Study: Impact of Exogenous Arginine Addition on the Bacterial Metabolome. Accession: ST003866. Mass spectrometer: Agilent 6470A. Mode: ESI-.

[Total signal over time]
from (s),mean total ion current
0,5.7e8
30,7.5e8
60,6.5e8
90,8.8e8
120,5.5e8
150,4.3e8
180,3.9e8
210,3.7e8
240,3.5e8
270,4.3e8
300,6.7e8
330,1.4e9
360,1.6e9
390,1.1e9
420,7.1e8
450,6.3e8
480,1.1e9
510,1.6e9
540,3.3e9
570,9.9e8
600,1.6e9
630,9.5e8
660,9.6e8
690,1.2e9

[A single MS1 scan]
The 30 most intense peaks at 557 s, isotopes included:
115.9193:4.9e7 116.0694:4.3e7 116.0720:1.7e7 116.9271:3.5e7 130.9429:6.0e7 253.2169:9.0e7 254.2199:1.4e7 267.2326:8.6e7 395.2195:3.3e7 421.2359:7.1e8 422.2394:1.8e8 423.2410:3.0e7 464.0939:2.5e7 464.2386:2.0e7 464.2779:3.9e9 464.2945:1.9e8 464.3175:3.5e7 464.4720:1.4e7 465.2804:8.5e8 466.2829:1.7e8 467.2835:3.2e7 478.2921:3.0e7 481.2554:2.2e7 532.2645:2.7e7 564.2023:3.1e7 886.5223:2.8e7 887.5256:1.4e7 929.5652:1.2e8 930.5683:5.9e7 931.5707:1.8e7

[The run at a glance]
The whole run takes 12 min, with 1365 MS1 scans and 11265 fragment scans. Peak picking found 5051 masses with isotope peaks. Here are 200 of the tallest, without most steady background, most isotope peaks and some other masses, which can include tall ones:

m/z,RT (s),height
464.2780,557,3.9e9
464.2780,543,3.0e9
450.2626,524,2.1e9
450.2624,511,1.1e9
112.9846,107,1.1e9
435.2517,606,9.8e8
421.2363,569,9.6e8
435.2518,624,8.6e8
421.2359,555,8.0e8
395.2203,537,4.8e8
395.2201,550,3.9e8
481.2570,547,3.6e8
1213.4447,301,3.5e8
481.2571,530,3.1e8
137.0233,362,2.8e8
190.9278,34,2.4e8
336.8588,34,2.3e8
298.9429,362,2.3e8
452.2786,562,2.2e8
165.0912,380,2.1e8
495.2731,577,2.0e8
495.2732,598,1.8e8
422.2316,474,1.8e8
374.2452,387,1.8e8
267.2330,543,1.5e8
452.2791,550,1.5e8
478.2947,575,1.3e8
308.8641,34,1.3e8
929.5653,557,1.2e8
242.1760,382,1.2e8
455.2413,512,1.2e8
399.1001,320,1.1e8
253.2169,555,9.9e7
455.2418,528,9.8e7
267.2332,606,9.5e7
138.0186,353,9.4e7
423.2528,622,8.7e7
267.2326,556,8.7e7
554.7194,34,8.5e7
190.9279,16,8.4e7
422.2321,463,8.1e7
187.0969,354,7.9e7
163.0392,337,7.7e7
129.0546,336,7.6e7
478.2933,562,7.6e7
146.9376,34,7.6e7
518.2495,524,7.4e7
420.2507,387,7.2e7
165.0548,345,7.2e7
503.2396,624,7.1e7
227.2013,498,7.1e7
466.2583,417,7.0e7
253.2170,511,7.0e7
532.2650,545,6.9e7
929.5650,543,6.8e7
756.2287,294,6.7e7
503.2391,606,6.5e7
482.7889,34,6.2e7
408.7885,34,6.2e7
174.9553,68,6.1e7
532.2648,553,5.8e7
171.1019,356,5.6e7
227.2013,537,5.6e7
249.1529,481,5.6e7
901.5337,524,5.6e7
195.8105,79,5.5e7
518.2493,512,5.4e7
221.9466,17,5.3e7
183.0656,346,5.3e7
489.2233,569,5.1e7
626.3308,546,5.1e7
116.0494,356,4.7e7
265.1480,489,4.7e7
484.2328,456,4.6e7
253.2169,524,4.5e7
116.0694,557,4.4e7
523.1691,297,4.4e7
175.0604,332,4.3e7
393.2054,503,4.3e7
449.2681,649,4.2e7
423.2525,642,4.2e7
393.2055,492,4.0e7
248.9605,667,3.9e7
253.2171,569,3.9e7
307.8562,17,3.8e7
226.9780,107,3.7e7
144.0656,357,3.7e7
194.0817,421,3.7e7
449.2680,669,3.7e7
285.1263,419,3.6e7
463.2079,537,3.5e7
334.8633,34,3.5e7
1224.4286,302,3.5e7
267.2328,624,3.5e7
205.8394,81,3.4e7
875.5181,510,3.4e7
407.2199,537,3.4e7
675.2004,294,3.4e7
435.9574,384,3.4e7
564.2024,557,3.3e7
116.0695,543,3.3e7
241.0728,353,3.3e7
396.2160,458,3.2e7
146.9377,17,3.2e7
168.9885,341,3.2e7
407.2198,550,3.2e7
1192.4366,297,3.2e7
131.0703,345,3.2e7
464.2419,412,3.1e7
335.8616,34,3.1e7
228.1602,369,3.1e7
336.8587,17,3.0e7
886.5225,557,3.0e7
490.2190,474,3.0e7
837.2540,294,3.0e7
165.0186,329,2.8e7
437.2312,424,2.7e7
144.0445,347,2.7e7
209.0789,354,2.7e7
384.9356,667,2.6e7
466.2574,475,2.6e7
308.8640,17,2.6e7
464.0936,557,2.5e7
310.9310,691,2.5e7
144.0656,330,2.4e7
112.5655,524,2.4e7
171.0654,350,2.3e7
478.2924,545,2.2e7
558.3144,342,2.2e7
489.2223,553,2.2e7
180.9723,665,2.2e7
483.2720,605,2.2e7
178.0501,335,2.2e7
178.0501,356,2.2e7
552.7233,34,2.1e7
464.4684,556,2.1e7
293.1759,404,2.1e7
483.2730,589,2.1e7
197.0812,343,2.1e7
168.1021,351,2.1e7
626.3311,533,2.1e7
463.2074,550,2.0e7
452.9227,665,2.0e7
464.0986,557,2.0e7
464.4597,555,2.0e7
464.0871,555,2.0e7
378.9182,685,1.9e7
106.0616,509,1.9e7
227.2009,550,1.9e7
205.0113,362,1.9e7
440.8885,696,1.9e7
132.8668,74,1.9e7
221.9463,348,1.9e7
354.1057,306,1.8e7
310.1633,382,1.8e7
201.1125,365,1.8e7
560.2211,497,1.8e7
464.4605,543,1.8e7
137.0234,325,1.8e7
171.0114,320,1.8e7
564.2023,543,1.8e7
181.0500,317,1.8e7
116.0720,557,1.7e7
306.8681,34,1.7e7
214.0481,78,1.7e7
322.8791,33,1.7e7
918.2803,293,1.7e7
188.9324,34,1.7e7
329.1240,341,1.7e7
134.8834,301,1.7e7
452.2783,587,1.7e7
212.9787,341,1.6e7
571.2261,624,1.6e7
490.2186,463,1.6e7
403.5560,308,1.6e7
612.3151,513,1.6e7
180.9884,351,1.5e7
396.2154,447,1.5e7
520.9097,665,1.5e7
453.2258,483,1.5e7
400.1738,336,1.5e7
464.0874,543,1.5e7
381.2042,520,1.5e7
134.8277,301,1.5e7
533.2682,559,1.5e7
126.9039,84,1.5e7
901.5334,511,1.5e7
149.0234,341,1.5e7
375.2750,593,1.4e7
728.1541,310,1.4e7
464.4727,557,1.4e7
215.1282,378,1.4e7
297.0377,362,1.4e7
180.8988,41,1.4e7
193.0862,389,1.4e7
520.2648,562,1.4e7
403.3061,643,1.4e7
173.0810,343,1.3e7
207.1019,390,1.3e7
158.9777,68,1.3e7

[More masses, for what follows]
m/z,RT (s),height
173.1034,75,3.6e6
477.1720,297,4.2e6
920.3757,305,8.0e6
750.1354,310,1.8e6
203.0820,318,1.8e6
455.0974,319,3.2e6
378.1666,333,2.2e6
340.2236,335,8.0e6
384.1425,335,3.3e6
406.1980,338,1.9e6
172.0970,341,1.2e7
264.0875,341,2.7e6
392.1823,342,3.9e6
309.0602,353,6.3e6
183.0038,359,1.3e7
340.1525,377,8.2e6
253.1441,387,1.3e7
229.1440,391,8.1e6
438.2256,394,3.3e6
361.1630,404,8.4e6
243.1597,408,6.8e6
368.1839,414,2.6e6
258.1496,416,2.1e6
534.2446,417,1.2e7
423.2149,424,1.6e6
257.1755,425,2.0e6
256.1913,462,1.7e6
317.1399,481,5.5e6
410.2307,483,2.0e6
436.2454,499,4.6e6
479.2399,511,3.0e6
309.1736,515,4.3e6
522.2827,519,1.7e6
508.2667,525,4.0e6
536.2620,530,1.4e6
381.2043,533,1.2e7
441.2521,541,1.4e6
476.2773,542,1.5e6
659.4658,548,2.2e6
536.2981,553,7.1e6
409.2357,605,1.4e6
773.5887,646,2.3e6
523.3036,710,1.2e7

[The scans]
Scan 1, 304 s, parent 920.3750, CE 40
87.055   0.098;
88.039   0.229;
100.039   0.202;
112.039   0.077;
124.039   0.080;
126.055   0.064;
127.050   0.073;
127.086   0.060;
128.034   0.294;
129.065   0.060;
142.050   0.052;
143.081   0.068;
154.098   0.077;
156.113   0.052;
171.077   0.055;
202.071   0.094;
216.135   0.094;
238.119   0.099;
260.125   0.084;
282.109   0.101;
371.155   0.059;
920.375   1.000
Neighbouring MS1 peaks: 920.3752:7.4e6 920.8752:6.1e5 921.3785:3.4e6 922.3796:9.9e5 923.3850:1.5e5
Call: Likely (NAG)(anNAM)-AemA, CC(=O)NC1C(OC2C3COC(O3)C(NC(C)=O)C2OC(C)C(=O)NC(C)C(=O)NC(CCC(=O)NC(CCCC(N)C(=O)O)C(=O)NC(C)C(=O)O)C(=O)O)OC(CO)C(O)C1O or a close isomer (C37H59N7O20, [M-H]-). Confidence 0.89. Likely class: Carboxylic acids and derivatives.
Peak formulas, by exact mass:
- 920.375 C37H58N7O20- precursor
- 238.119 C11H16N3O3-
- 216.135 C9H18N3O3-
- 171.077 C7H11N2O3-
- 156.113 C7H14N3O-
- 154.098 C7H12N3O-
- 143.081 C6H11N2O2-
- 142.050 C6H8NO3-
- 129.065 C5H9N2O2-
- 128.034 C5H6NO3-
- 127.086 C6H11N2O-
- 127.050 C5H7N2O2-
- 126.055 C6H8NO2-
- 124.039 C6H6NO2-
- 112.039 C5H6NO2-
- 100.039 C4H6NO2-
- 88.039 C3H6NO2-
- 87.055 C3H7N2O-
Chance of each structure for C37H59N7O20 [M-H]-:
- 28% (NAG)(anNAM)-AemA, CC(=O)NC1C(OC2C3COC(O3)C(NC(C)=O)C2OC(C)C(=O)NC(C)C(=O)NC(CCC(=O)NC(CCCC(N)C(=O)O)C(=O)NC(C)C(=O)O)C(=O)O)OC(CO)C(O)C1O
- 4% CC(=O)NC1C(OC2C3COC(O3)C(NC(C)=O)C2OC(C)C(=O)NC(C)C(=O)NC(CCC(=O)O)C(=O)NC(CCCC(N)C(=O)O)C(=O)NC(C)C(=O)O)OC(CO)C(O)C1O
- 68% none of these

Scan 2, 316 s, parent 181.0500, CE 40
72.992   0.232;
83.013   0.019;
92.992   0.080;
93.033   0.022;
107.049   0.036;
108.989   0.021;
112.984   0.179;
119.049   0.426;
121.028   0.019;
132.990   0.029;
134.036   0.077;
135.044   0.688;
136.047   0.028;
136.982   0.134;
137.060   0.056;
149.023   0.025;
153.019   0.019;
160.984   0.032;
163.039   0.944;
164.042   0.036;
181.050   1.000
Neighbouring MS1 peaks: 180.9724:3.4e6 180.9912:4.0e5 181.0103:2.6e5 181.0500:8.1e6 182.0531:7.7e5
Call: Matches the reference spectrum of Hydroxyphenyllactic acid. Formula C9H10O4, ion [M-H]-, structure c1(O)ccc(CC(O)C(=O)O)cc1. Alternative with the same formula: 4-Hydroxyphenyllactic acid (CC(O)(C(=O)O)c1ccc(O)cc1).
Peak formulas, by exact mass:
- 181.050 C9H9O4- precursor
- 163.039 C9H7O3- (H2O lost)
- 135.044 C8H7O2- (CH2O2 lost)
- 121.028 C7H5O2- (C2H4O2 lost)
- 119.049 C8H7O- (CH2O3 lost)
- 107.049 C7H7O- (C2H2O3 lost)
- 93.033 C6H5O- (C3H4O3 lost)
- 72.992 C2HO3-

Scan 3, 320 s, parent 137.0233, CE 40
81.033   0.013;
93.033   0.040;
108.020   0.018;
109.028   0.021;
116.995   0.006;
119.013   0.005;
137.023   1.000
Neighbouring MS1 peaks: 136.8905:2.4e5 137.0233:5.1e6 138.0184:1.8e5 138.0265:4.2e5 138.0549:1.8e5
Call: Tentatively 3,4-Dihydroxybenzaldehyde, O=Cc1ccc(O)c(O)c1 or a related isomer (C7H6O3, [M-H]-). Confidence 0.57.
Peak formulas, by exact mass:
- 137.023 C7H5O3- precursor
- 109.028 C6H5O2- (CO lost)
- 93.033 C6H5O- (CO2 lost)
- 81.033 C5H5O- (C2O2 lost)
Chance of each structure for C7H6O3 [M-H]-:
- 38% 3,4-Dihydroxybenzaldehyde, O=Cc1ccc(O)c(O)c1
- 7% 4,5-dihydroxycyclohepta-2,4,6-trien-1-one, O=c1ccc(O)c(O)cc1
- 7% 2,3-Dihydroxybenzaldehyde, O=Cc1cccc(O)c1O
- 6% 3,4-dihydroxycyclohepta-2,4,6-trien-1-one, O=c1cccc(O)c(O)c1
- 4% 3H-1,2-benzodioxol-7-ol, Oc1cccc2c1OOC2
- 38% none of these

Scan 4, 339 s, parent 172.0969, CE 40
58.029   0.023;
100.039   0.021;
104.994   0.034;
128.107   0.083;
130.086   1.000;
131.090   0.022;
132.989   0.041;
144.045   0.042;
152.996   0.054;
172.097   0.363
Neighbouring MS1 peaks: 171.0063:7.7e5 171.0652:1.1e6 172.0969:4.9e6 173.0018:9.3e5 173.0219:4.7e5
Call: Tentatively N-acetyl-l-leucine, CC(=O)NC(CC(C)C)C(=O)O or a related isomer (C8H15NO3, [M-H]-). Confidence 0.52.
Peak formulas, by exact mass:
- 172.097 C8H14NO3- precursor
- 130.086 C6H12NO2- (C2H2O lost)
- 128.107 C7H14NO- (CO2 lost)

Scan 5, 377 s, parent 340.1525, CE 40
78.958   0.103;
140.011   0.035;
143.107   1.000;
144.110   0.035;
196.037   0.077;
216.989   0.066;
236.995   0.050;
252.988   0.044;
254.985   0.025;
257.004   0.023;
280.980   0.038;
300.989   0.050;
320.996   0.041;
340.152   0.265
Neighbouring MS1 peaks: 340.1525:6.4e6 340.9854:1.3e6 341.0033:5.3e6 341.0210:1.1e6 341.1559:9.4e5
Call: [M-H]- of LPE 8:0, C13H28NO7P. Confidence 0.93.
Peak formulas, by exact mass:
- 340.152 C13H27NO7P- precursor
- 196.037 C5H11NO5P-
- 143.107 C8H15O2-
- 78.958 O3P-

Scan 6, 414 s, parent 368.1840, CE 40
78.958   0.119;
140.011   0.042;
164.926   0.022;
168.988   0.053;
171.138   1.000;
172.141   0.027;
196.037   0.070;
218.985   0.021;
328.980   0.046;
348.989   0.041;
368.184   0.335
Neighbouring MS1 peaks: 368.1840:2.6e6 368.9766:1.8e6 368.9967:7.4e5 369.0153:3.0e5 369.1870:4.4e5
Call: Fragments are those of a lysophosphatidylethanolamine. Mass fits LPE 10:0, C15H32NO7P, as [M-H]-.
Peak formulas, by exact mass:
- 368.184 C15H31NO7P- precursor
- 196.037 C5H11NO5P-
- 171.138 C10H19O2-
- 140.011 C2H7NO4P-
- 78.958 O3P-

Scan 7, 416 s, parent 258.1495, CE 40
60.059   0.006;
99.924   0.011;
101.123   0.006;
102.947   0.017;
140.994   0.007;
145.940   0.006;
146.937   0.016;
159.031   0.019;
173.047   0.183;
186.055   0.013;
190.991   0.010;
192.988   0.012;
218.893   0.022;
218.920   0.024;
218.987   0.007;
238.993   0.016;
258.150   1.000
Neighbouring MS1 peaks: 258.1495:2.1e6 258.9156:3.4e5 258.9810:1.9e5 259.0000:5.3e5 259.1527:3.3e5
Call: Tentatively 2-heptyl-3-hydroxy-4(1H)-Quinolone, CCCCCCCc1nc2ccccc2c(O)c1O or a related isomer (C16H21NO2, [M-H]-). Confidence 0.57.
Peak formulas, by exact mass:
- 258.150 C16H20NO2- precursor
- 186.055 C11H8NO2- (C5H12 lost)
Chance of each structure for C16H21NO2 [M-H]-:
- 18% 2-heptyl-3-hydroxy-4(1H)-Quinolone, CCCCCCCc1nc2ccccc2c(O)c1O
- 7% 2-heptyl-1-oxidoquinolin-1-ium-3-ol, CCCCCCCc1c(O)cc2ccccc2[n+]1[O-]
- 75% none of these

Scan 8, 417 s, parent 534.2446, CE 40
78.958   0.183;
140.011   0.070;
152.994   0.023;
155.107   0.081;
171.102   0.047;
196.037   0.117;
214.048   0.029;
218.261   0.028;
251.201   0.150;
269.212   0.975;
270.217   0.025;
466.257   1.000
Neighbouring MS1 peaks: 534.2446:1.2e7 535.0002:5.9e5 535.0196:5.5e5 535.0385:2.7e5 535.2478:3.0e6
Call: Probably PE 16:0, C21H42NO8P, as [M-H+HCOONa]-. This ion alone may not settle the call. Confidence 0.82.
Peak formulas, by exact mass:
- 466.257 C21H41NO8P- (CHNaO2 lost)
- 269.212 C16H29O3-
- 251.201 C16H27O2-
- 171.102 C9H15O3-
- 155.107 C9H15O2-
- 78.958 O3P-

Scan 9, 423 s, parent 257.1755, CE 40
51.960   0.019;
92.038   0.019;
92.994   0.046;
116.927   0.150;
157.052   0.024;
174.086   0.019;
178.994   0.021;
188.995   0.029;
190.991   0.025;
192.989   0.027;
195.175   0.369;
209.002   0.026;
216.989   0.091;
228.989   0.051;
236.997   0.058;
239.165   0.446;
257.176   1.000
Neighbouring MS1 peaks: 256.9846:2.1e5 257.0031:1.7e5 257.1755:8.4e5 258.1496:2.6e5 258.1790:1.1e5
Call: Tentatively Tetradecanedioic acid, O=C(O)CCCCCCCCCCCCC(=O)O or a related isomer (C14H26O4, [M-H]-). Confidence 0.51.
Peak formulas, by exact mass:
- 257.176 C14H25O4- precursor
- 239.165 C14H23O3- (H2O lost)
- 195.175 C13H23O- (CH2O3 lost)

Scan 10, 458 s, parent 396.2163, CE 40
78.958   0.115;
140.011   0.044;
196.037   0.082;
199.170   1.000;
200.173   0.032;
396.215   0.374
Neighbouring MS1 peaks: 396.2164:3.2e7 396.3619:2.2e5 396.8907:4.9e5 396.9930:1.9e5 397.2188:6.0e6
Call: [M-H]- of LPE 12:0, C17H36NO7P (rule-based lipid annotation).
Peak formulas, by exact mass:
- 396.215 C17H35NO7P- precursor
- 199.170 C12H23O2-
- 196.037 C5H11NO5P-
- 140.011 C2H7NO4P-
- 78.958 O3P-

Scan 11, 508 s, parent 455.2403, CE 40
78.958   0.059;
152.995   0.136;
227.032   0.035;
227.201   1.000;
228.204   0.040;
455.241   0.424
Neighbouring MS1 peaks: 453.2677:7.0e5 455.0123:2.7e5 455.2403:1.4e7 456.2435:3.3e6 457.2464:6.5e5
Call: lysophosphatidylglycerol; LPG 14:0; C20H41O9P; [M-H]-.
Peak formulas, by exact mass:
- 455.241 C20H40O9P- precursor
- 227.201 C14H27O2-
- 152.995 C3H6O5P-
- 78.958 O3P-

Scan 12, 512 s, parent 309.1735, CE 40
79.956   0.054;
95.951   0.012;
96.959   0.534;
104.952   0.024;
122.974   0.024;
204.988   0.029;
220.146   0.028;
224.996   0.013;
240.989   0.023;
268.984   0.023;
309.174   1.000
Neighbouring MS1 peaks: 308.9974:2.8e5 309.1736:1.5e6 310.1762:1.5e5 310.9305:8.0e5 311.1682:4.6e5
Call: Likely C12-ae1s (tentative), CCCCCCCCCCCCOCCOS(=O)(=O)O or a close isomer (C14H30O5S, [M-H]-). Confidence 0.80.
Peak formulas, by exact mass:
- 309.174 C14H29O5S- precursor
- 122.974 C2H3O4S-
- 96.959 HO4S-

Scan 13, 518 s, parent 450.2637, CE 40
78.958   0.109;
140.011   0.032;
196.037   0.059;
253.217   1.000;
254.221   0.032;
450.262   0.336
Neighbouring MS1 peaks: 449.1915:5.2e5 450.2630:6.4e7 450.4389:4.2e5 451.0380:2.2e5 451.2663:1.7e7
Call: Fragments are those of a lysophosphatidylethanolamine. Mass fits LPE 16:1, C21H42NO7P, as [M-H]-. Double-bond position and branching are not determined.
Peak formulas, by exact mass:
- 450.262 C21H41NO7P- precursor
- 253.217 C16H29O2-
- 196.037 C5H11NO5P-
- 78.958 O3P-

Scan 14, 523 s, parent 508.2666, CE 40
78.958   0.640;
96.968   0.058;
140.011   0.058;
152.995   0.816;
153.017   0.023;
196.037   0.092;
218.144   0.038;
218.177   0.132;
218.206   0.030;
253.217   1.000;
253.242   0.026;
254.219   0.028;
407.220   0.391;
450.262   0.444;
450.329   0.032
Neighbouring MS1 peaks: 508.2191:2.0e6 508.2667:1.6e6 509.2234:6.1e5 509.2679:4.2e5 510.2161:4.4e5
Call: Probably LPS 17:1, C23H44NO9P, as [M-H]-. Confidence 0.88. The spectrum may be mixed.
Peak formulas, by exact mass:
- 450.262 C21H41NO7P- (C2H2O2 lost)
- 407.220 C19H36O7P-
- 253.217 C16H29O2-
- 218.177 C11H24NO3-
- 196.037 C5H11NO5P-
- 152.995 C3H6O5P-
- 140.011 C2H7NO4P-
- 96.968 H2O4P-
- 78.958 O3P-

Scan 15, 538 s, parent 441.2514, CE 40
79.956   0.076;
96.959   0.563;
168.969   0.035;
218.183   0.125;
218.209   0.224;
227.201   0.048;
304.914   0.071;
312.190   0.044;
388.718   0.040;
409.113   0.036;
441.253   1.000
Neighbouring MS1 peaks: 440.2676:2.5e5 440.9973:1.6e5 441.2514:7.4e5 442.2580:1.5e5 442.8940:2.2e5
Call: Tentatively CCCCCCCCCCCCOCCOCCOCCOCCOS(=O)(=O)O or a related isomer (C20H42O8S, [M-H]-). A better scan would help confirm this. Confidence 0.53.
Peak formulas, by exact mass:
- 441.253 C20H41O8S- precursor
- 227.201 C14H27O2-
- 96.959 HO4S-

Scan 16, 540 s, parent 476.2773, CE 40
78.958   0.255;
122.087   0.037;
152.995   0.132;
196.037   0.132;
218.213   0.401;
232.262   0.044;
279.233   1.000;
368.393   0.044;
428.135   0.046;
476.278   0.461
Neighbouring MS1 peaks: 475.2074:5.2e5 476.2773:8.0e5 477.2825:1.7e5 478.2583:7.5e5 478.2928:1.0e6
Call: Fragments are those of a lysophosphatidylethanolamine. Mass fits LPE 18:2, C23H44NO7P, as [M-H]-.
Peak formulas, by exact mass:
- 476.278 C23H43NO7P- precursor
- 279.233 C18H31O2-
- 196.037 C5H11NO5P-
- 152.995 C3H6O5P-
- 78.958 O3P-

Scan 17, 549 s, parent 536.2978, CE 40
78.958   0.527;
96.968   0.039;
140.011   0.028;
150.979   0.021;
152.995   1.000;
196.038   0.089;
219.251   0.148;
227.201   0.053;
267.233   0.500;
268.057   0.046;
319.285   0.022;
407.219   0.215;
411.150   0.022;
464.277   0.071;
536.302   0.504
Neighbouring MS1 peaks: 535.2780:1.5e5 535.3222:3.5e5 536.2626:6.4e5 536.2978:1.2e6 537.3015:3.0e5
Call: Probably LPS 19:1, C25H48NO9P, as [M-H]-. Confidence 0.87.
Peak formulas, by exact mass:
- 536.302 C25H47NO9P- precursor
- 464.277 C22H43NO7P- (C3H4O2 lost)
- 407.219 C19H36O7P-
- 268.057 C8H15NO7P-
- 267.233 C17H31O2-
- 227.201 C14H27O2-
- 152.995 C3H6O5P-
- 78.958 O3P-

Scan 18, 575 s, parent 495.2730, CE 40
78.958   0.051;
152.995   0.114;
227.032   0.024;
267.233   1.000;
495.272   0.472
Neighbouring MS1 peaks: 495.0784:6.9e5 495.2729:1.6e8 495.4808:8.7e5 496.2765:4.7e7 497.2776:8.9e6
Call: Lipid: LPG 17:1 (C23H45O9P, [M-H]-). Double-bond position and branching are not determined.
Peak formulas, by exact mass:
- 495.272 C23H44O9P- precursor
- 267.233 C17H31O2-
- 152.995 C3H6O5P-
- 78.958 O3P-

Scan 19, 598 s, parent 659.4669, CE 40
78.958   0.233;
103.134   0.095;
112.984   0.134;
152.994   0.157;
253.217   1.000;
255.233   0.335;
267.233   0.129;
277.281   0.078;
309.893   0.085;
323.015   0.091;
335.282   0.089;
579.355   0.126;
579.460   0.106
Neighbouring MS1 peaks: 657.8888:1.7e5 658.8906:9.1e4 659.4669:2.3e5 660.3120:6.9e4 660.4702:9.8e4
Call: Level 3: PA 16:0_17:1 | C36H69O8P | [M-H]-.
Peak formulas, by exact mass:
- 267.233 C17H31O2-
- 255.233 C16H31O2-
- 253.217 C16H29O2-
- 152.994 C3H6O5P-
- 78.958 O3P-

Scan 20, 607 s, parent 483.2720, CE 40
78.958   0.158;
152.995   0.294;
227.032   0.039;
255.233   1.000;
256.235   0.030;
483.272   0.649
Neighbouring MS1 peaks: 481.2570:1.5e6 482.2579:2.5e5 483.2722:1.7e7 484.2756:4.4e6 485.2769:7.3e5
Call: Fragments are those of a lysophosphatidylglycerol. Mass fits LPG 16:0, C22H45O9P, as [M-H]-. Branching and the place of the chain on the backbone are not determined.
Peak formulas, by exact mass:
- 483.272 C22H44O9P- precursor
- 255.233 C16H31O2-
- 152.995 C3H6O5P-
- 78.958 O3P-

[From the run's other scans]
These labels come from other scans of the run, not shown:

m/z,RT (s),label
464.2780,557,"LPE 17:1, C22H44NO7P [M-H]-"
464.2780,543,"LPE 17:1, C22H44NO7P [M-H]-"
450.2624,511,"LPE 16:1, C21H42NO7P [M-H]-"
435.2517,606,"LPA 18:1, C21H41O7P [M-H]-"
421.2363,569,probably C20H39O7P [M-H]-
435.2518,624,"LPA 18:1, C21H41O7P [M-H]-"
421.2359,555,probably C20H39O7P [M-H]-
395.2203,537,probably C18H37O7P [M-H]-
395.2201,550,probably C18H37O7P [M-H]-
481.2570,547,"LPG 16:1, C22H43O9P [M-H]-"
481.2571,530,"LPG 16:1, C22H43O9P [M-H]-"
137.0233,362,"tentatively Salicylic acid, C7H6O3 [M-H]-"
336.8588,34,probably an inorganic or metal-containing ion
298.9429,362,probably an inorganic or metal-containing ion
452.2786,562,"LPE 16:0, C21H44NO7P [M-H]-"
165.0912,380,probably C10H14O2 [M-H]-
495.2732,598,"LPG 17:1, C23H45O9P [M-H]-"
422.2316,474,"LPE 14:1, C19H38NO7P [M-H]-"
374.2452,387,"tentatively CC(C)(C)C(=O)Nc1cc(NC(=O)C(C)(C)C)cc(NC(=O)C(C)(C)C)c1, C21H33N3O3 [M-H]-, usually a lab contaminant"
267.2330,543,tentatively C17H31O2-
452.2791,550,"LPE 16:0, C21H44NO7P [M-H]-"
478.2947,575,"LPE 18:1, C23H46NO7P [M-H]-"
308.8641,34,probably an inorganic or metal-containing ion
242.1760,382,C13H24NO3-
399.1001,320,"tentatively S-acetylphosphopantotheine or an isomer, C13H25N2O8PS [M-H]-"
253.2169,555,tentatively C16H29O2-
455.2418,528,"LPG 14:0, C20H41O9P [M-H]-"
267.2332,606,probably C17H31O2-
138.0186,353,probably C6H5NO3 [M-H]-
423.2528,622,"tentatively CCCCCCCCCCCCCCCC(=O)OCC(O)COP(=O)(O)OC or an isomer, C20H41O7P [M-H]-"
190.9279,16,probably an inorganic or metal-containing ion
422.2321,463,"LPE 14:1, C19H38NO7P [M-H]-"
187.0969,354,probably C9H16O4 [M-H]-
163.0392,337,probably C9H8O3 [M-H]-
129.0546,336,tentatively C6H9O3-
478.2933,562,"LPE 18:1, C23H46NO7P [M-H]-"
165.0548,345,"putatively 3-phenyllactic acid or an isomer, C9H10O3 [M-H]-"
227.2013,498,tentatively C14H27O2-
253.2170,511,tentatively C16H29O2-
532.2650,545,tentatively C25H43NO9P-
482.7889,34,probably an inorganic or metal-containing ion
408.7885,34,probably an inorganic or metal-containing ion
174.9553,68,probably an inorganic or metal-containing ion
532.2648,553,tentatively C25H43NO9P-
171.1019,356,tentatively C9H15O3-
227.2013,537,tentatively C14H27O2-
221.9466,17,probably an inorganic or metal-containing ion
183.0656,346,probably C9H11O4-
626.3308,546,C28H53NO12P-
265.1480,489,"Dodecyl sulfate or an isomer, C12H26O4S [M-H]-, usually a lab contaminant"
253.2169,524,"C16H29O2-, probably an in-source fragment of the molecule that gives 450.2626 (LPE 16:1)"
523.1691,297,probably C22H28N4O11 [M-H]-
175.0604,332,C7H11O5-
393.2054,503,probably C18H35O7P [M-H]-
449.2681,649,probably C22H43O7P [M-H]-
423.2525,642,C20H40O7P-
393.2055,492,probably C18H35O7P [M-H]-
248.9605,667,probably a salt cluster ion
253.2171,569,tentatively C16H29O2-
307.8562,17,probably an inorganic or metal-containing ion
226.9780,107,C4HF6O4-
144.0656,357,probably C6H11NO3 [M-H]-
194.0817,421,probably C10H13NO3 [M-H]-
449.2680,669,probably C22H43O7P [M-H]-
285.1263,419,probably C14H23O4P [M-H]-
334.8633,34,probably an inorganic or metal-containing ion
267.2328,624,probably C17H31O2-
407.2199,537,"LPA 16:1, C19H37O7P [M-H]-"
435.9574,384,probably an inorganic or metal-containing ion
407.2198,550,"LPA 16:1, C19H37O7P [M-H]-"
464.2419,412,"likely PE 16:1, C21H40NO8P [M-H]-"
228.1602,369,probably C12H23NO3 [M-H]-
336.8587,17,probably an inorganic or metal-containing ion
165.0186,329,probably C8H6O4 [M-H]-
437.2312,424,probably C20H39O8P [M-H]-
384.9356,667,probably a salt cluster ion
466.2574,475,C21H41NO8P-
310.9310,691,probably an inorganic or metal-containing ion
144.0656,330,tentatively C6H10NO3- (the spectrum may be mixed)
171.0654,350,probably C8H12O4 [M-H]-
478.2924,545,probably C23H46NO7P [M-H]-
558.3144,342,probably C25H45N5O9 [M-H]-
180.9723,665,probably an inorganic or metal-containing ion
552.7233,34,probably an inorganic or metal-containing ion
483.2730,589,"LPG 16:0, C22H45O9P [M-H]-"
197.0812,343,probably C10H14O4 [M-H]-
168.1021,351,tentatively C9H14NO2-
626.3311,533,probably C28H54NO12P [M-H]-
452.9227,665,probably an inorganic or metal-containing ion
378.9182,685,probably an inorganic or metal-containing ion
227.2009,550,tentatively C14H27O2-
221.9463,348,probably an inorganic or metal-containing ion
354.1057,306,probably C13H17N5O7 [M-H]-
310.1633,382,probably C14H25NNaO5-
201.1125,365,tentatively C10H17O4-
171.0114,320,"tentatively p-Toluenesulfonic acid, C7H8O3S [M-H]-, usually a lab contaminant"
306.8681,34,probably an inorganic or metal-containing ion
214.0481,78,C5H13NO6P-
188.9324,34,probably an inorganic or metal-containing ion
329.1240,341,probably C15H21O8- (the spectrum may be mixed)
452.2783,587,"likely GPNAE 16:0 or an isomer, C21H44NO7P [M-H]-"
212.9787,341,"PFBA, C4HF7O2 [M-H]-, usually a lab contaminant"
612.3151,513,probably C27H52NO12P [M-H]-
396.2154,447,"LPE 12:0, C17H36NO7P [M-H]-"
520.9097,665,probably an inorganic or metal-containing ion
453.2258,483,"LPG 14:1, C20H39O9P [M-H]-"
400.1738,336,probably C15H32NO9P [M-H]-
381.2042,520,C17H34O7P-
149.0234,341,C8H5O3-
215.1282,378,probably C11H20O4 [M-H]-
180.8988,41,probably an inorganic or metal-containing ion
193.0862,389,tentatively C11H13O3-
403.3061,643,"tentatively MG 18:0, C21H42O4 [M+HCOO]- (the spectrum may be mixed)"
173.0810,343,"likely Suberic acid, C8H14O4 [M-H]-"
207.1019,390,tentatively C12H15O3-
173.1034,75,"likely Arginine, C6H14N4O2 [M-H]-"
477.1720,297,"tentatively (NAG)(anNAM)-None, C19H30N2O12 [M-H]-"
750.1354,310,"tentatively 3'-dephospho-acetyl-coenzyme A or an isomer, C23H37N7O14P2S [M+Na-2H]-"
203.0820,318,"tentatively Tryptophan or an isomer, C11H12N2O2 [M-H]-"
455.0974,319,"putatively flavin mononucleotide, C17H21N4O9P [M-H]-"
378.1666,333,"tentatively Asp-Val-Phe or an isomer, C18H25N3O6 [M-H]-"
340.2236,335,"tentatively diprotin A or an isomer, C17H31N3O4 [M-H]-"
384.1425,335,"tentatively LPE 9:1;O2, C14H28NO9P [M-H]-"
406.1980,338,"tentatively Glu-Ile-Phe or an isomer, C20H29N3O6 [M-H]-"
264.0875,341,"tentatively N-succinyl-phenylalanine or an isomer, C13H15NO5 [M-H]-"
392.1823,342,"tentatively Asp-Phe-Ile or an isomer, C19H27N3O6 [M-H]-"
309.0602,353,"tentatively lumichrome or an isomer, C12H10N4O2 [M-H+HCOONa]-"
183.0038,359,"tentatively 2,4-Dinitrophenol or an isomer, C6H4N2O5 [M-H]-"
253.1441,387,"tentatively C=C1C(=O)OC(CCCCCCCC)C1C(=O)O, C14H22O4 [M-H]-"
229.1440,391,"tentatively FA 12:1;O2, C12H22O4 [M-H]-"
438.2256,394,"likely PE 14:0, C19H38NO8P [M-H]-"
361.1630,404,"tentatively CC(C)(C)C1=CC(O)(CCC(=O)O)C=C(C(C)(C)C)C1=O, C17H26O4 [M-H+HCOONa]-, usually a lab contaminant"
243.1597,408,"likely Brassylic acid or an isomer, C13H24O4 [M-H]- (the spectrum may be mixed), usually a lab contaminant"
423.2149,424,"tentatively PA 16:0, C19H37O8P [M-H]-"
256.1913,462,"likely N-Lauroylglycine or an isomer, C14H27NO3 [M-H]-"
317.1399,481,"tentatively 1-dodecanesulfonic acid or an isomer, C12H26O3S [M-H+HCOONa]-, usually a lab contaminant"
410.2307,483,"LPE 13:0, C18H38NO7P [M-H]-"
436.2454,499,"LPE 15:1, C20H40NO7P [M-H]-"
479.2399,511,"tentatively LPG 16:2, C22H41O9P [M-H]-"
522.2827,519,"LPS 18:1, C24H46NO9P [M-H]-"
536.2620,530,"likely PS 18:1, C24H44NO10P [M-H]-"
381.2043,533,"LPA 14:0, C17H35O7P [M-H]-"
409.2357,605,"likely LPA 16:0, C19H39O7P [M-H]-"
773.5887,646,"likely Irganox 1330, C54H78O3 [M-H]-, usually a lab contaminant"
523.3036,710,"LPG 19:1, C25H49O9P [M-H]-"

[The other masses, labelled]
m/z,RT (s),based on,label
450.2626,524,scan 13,"LPE 16:1, C21H42NO7P [M-H]-"
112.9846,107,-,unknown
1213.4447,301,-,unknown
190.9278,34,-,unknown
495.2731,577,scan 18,"LPG 17:1, C23H45O9P [M-H]-"
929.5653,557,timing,probably [2M-H]- of the molecule that gives 464.2780 (LPE 17:1)
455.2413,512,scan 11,"LPG 14:0, C20H41O9P [M-H]-"
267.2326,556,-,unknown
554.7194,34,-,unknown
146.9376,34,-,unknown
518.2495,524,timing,probably [M-H+HCOONa]- of the molecule that gives 450.2626 (LPE 16:1)
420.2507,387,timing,"probably [M+HCOO]- of the molecule that gives 374.2452 (C21H33N3O3), usually a lab contaminant"
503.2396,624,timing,probably [M-H+HCOONa]- of the molecule that gives 435.2518 (LPA 18:1)
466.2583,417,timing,probably [M-H]- of the molecule that gives 534.2446 (likely PE 16:0)
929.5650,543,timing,probably [2M-H]- of the molecule that gives 464.2780 (LPE 17:1)
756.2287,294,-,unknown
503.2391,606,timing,probably [M-H+HCOONa]- of the molecule that gives 435.2517 (LPA 18:1)
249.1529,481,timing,"probably [M-H]- of the molecule that gives 317.1399 (tentatively 1-dodecanesulfonic acid or an isomer), usually a lab contaminant"
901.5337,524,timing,probably [2M-H]- of the molecule that gives 450.2626 (LPE 16:1)
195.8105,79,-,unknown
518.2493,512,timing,probably [M-H+HCOONa]- of the molecule that gives 450.2624 (LPE 16:1)
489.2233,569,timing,probably [M-H+HCOONa]- of the molecule that gives 421.2363 (C20H39O7P)
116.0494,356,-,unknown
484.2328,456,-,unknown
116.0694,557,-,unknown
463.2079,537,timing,probably [M-H+HCOONa]- of the molecule that gives 395.2203 (C18H37O7P)
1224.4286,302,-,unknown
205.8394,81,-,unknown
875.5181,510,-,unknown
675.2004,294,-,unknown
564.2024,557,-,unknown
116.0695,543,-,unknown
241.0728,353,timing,probably [M-H]- of the molecule that gives 309.0602 (tentatively lumichrome or an isomer)
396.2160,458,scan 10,"LPE 12:0, C17H36NO7P [M-H]-"
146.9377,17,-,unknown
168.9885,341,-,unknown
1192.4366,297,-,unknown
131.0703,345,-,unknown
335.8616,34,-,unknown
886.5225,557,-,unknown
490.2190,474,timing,probably [M-H+HCOONa]- of the molecule that gives 422.2316 (LPE 14:1)
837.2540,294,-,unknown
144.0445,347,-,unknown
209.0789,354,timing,probably [M+Na-2H]- of the molecule that gives 187.0969 (C9H16O4)
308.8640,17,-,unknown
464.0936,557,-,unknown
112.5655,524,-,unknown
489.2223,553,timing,probably [M-H+HCOONa]- of the molecule that gives 421.2359 (C20H39O7P)
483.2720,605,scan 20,"LPG 16:0, C22H45O9P [M-H]-"
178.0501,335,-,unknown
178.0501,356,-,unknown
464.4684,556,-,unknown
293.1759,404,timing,"probably [M-H]- of the molecule that gives 361.1630 (tentatively CC(C)(C)C1=CC(O)(CCC(=O)O)C=C(C(C)(C)C)C1=O), usually a lab contaminant"
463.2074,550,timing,probably [M-H+HCOONa]- of the molecule that gives 395.2201 (C18H37O7P)
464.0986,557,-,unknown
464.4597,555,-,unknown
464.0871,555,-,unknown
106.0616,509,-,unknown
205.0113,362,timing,probably [M-H+HCOONa]- of the molecule that gives 137.0233 (tentatively Salicylic acid)
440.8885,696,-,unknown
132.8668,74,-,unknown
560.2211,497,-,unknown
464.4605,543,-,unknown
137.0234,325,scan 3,"tentatively 3,4-Dihydroxybenzaldehyde or an isomer, C7H6O3 [M-H]-"
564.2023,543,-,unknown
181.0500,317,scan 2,"putatively Hydroxyphenyllactic acid or an isomer, C9H10O4 [M-H]-"
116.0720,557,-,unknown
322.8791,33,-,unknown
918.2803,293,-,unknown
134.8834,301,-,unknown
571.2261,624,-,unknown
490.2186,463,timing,probably [M-H+HCOONa]- of the molecule that gives 422.2321 (LPE 14:1)
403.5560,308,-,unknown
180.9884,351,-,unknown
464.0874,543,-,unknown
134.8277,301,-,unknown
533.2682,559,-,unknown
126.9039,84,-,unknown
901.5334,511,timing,probably [2M-H]- of the molecule that gives 450.2624 (LPE 16:1)
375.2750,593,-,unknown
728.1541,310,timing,probably [M-H]- of the molecule that gives 750.1354 (tentatively 3'-dephospho-acetyl-coenzyme A or an isomer)
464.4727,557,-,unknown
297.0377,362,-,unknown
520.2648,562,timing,probably [M-H+HCOONa]- of the molecule that gives 452.2786 (LPE 16:0)
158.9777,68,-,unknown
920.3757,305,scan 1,"likely (NAG)(anNAM)-AemA or an isomer, C37H59N7O20 [M-H]-"
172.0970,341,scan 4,"tentatively N-acetyl-l-leucine or an isomer, C8H15NO3 [M-H]-"
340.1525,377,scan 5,"LPE 8:0, C13H28NO7P [M-H]-, often an added standard"
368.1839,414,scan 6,"LPE 10:0, C15H32NO7P [M-H]-"
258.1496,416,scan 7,"tentatively 2-heptyl-3-hydroxy-4(1H)-Quinolone or an isomer, C16H21NO2 [M-H]-"
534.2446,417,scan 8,"likely PE 16:0, C21H42NO8P [M-H+HCOONa]-"
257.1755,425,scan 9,"tentatively Tetradecanedioic acid or an isomer, C14H26O4 [M-H]-"
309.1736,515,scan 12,"likely C12-ae1s (tentative) or an isomer, C14H30O5S [M-H]-, usually a lab contaminant"
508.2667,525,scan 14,"likely LPS 17:1, C23H44NO9P [M-H]- (the spectrum may be mixed)"
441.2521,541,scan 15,"tentatively CCCCCCCCCCCCOCCOCCOCCOCCOS(=O)(=O)O or an isomer, C20H42O8S [M-H]-, usually a lab contaminant"
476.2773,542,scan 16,"LPE 18:2, C23H44NO7P [M-H]-"
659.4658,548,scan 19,"PA 16:0_17:1, C36H69O8P [M-H]-"
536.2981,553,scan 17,"likely LPS 19:1, C25H48NO9P [M-H]-"

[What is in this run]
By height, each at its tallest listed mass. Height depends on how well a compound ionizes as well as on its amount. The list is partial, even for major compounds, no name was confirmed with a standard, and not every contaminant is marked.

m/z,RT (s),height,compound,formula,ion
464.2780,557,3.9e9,LPE 17:1,C22H44NO7P,[M-H]-
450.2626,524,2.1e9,LPE 16:1,C21H42NO7P,[M-H]-
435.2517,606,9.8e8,LPA 18:1,C21H41O7P,[M-H]-
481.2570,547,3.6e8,LPG 16:1,C22H43O9P,[M-H]-
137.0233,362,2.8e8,tentatively Salicylic acid,C7H6O3,[M-H]-
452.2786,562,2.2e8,LPE 16:0,C21H44NO7P,[M-H]-
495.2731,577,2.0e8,LPG 17:1,C23H45O9P,[M-H]-
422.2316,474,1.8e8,LPE 14:1,C19H38NO7P,[M-H]-
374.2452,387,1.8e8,"tentatively CC(C)(C)C(=O)Nc1cc(NC(=O)C(C)(C)C)cc(NC(=O)C(C)(C)C)c1, usually a lab contaminant",C21H33N3O3,[M-H]-
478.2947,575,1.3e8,LPE 18:1,C23H46NO7P,[M-H]-
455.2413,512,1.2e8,LPG 14:0,C20H41O9P,[M-H]-
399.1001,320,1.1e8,tentatively S-acetylphosphopantotheine or an isomer,C13H25N2O8PS,[M-H]-
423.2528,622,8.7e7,tentatively CCCCCCCCCCCCCCCC(=O)OCC(O)COP(=O)(O)OC or an isomer,C20H41O7P,[M-H]-
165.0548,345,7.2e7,putatively 3-phenyllactic acid or an isomer,C9H10O3,[M-H]-
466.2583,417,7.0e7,likely PE 16:0,C21H42NO8P,probably [M-H]-
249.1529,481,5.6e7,"tentatively 1-dodecanesulfonic acid or an isomer, usually a lab contaminant",C12H26O3S,probably [M-H]-
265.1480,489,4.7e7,"Dodecyl sulfate or an isomer, usually a lab contaminant",C12H26O4S,[M-H]-
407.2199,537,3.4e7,LPA 16:1,C19H37O7P,[M-H]-
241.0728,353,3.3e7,tentatively lumichrome or an isomer,C12H10N4O2,probably [M-H]-
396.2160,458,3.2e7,LPE 12:0,C17H36NO7P,[M-H]-
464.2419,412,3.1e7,likely PE 16:1,C21H40NO8P,[M-H]-
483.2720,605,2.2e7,LPG 16:0,C22H45O9P,[M-H]-
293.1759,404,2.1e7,"tentatively CC(C)(C)C1=CC(O)(CCC(=O)O)C=C(C(C)(C)C)C1=O, usually a lab contaminant",C17H26O4,probably [M-H]-
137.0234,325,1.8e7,"tentatively 3,4-Dihydroxybenzaldehyde or an isomer",C7H6O3,[M-H]-
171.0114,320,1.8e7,"tentatively p-Toluenesulfonic acid, usually a lab contaminant",C7H8O3S,[M-H]-
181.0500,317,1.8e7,putatively Hydroxyphenyllactic acid or an isomer,C9H10O4,[M-H]-
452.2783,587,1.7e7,likely GPNAE 16:0 or an isomer,C21H44NO7P,[M-H]-
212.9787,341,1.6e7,"PFBA, usually a lab contaminant",C4HF7O2,[M-H]-
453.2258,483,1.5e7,LPG 14:1,C20H39O9P,[M-H]-
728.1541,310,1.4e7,tentatively 3'-dephospho-acetyl-coenzyme A or an isomer,C23H37N7O14P2S,probably [M-H]-
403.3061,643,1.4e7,tentatively MG 18:0 (the spectrum may be mixed),C21H42O4,[M+HCOO]-
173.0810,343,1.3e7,likely Suberic acid,C8H14O4,[M-H]-
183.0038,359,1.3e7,"tentatively 2,4-Dinitrophenol or an isomer",C6H4N2O5,[M-H]-
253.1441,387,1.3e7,tentatively C=C1C(=O)OC(CCCCCCCC)C1C(=O)O,C14H22O4,[M-H]-
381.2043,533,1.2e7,LPA 14:0,C17H35O7P,[M-H]-
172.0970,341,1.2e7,tentatively N-acetyl-l-leucine or an isomer,C8H15NO3,[M-H]-
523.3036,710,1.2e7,LPG 19:1,C25H49O9P,[M-H]-
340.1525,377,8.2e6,"LPE 8:0, often an added standard",C13H28NO7P,[M-H]-
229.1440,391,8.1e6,tentatively FA 12:1;O2,C12H22O4,[M-H]-
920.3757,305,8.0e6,likely (NAG)(anNAM)-AemA or an isomer,C37H59N7O20,[M-H]-
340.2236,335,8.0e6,tentatively diprotin A or an isomer,C17H31N3O4,[M-H]-
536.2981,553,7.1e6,likely LPS 19:1,C25H48NO9P,[M-H]-
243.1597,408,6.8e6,"likely Brassylic acid or an isomer (the spectrum may be mixed), usually a lab contaminant",C13H24O4,[M-H]-
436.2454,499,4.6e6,LPE 15:1,C20H40NO7P,[M-H]-
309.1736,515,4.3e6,"likely C12-ae1s (tentative) or an isomer, usually a lab contaminant",C14H30O5S,[M-H]-
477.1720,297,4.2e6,tentatively (NAG)(anNAM)-None,C19H30N2O12,[M-H]-
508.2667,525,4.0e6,likely LPS 17:1 (the spectrum may be mixed),C23H44NO9P,[M-H]-
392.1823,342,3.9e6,tentatively Asp-Phe-Ile or an isomer,C19H27N3O6,[M-H]-
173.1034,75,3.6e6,likely Arginine,C6H14N4O2,[M-H]-
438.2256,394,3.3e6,likely PE 14:0,C19H38NO8P,[M-H]-
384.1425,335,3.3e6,tentatively LPE 9:1;O2,C14H28NO9P,[M-H]-
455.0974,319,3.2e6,putatively flavin mononucleotide,C17H21N4O9P,[M-H]-
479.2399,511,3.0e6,tentatively LPG 16:2,C22H41O9P,[M-H]-
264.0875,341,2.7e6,tentatively N-succinyl-phenylalanine or an isomer,C13H15NO5,[M-H]-
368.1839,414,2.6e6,LPE 10:0,C15H32NO7P,[M-H]-
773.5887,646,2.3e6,"likely Irganox 1330, usually a lab contaminant",C54H78O3,[M-H]-
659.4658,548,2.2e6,PA 16:0_17:1,C36H69O8P,[M-H]-
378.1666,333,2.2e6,tentatively Asp-Val-Phe or an isomer,C18H25N3O6,[M-H]-
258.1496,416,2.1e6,tentatively 2-heptyl-3-hydroxy-4(1H)-Quinolone or an isomer,C16H21NO2,[M-H]-
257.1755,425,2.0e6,tentatively Tetradecanedioic acid or an isomer,C14H26O4,[M-H]-
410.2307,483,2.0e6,LPE 13:0,C18H38NO7P,[M-H]-
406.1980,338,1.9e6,tentatively Glu-Ile-Phe or an isomer,C20H29N3O6,[M-H]-
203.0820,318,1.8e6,tentatively Tryptophan or an isomer,C11H12N2O2,[M-H]-
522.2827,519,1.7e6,LPS 18:1,C24H46NO9P,[M-H]-
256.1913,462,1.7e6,likely N-Lauroylglycine or an isomer,C14H27NO3,[M-H]-
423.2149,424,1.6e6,tentatively PA 16:0,C19H37O8P,[M-H]-
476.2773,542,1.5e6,LPE 18:2,C23H44NO7P,[M-H]-
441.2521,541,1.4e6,"tentatively CCCCCCCCCCCCOCCOCCOCCOCCOS(=O)(=O)O or an isomer, usually a lab contaminant",C20H42O8S,[M-H]-
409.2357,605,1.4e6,likely LPA 16:0,C19H39O7P,[M-H]-
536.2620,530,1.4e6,likely PS 18:1,C24H44NO10P,[M-H]-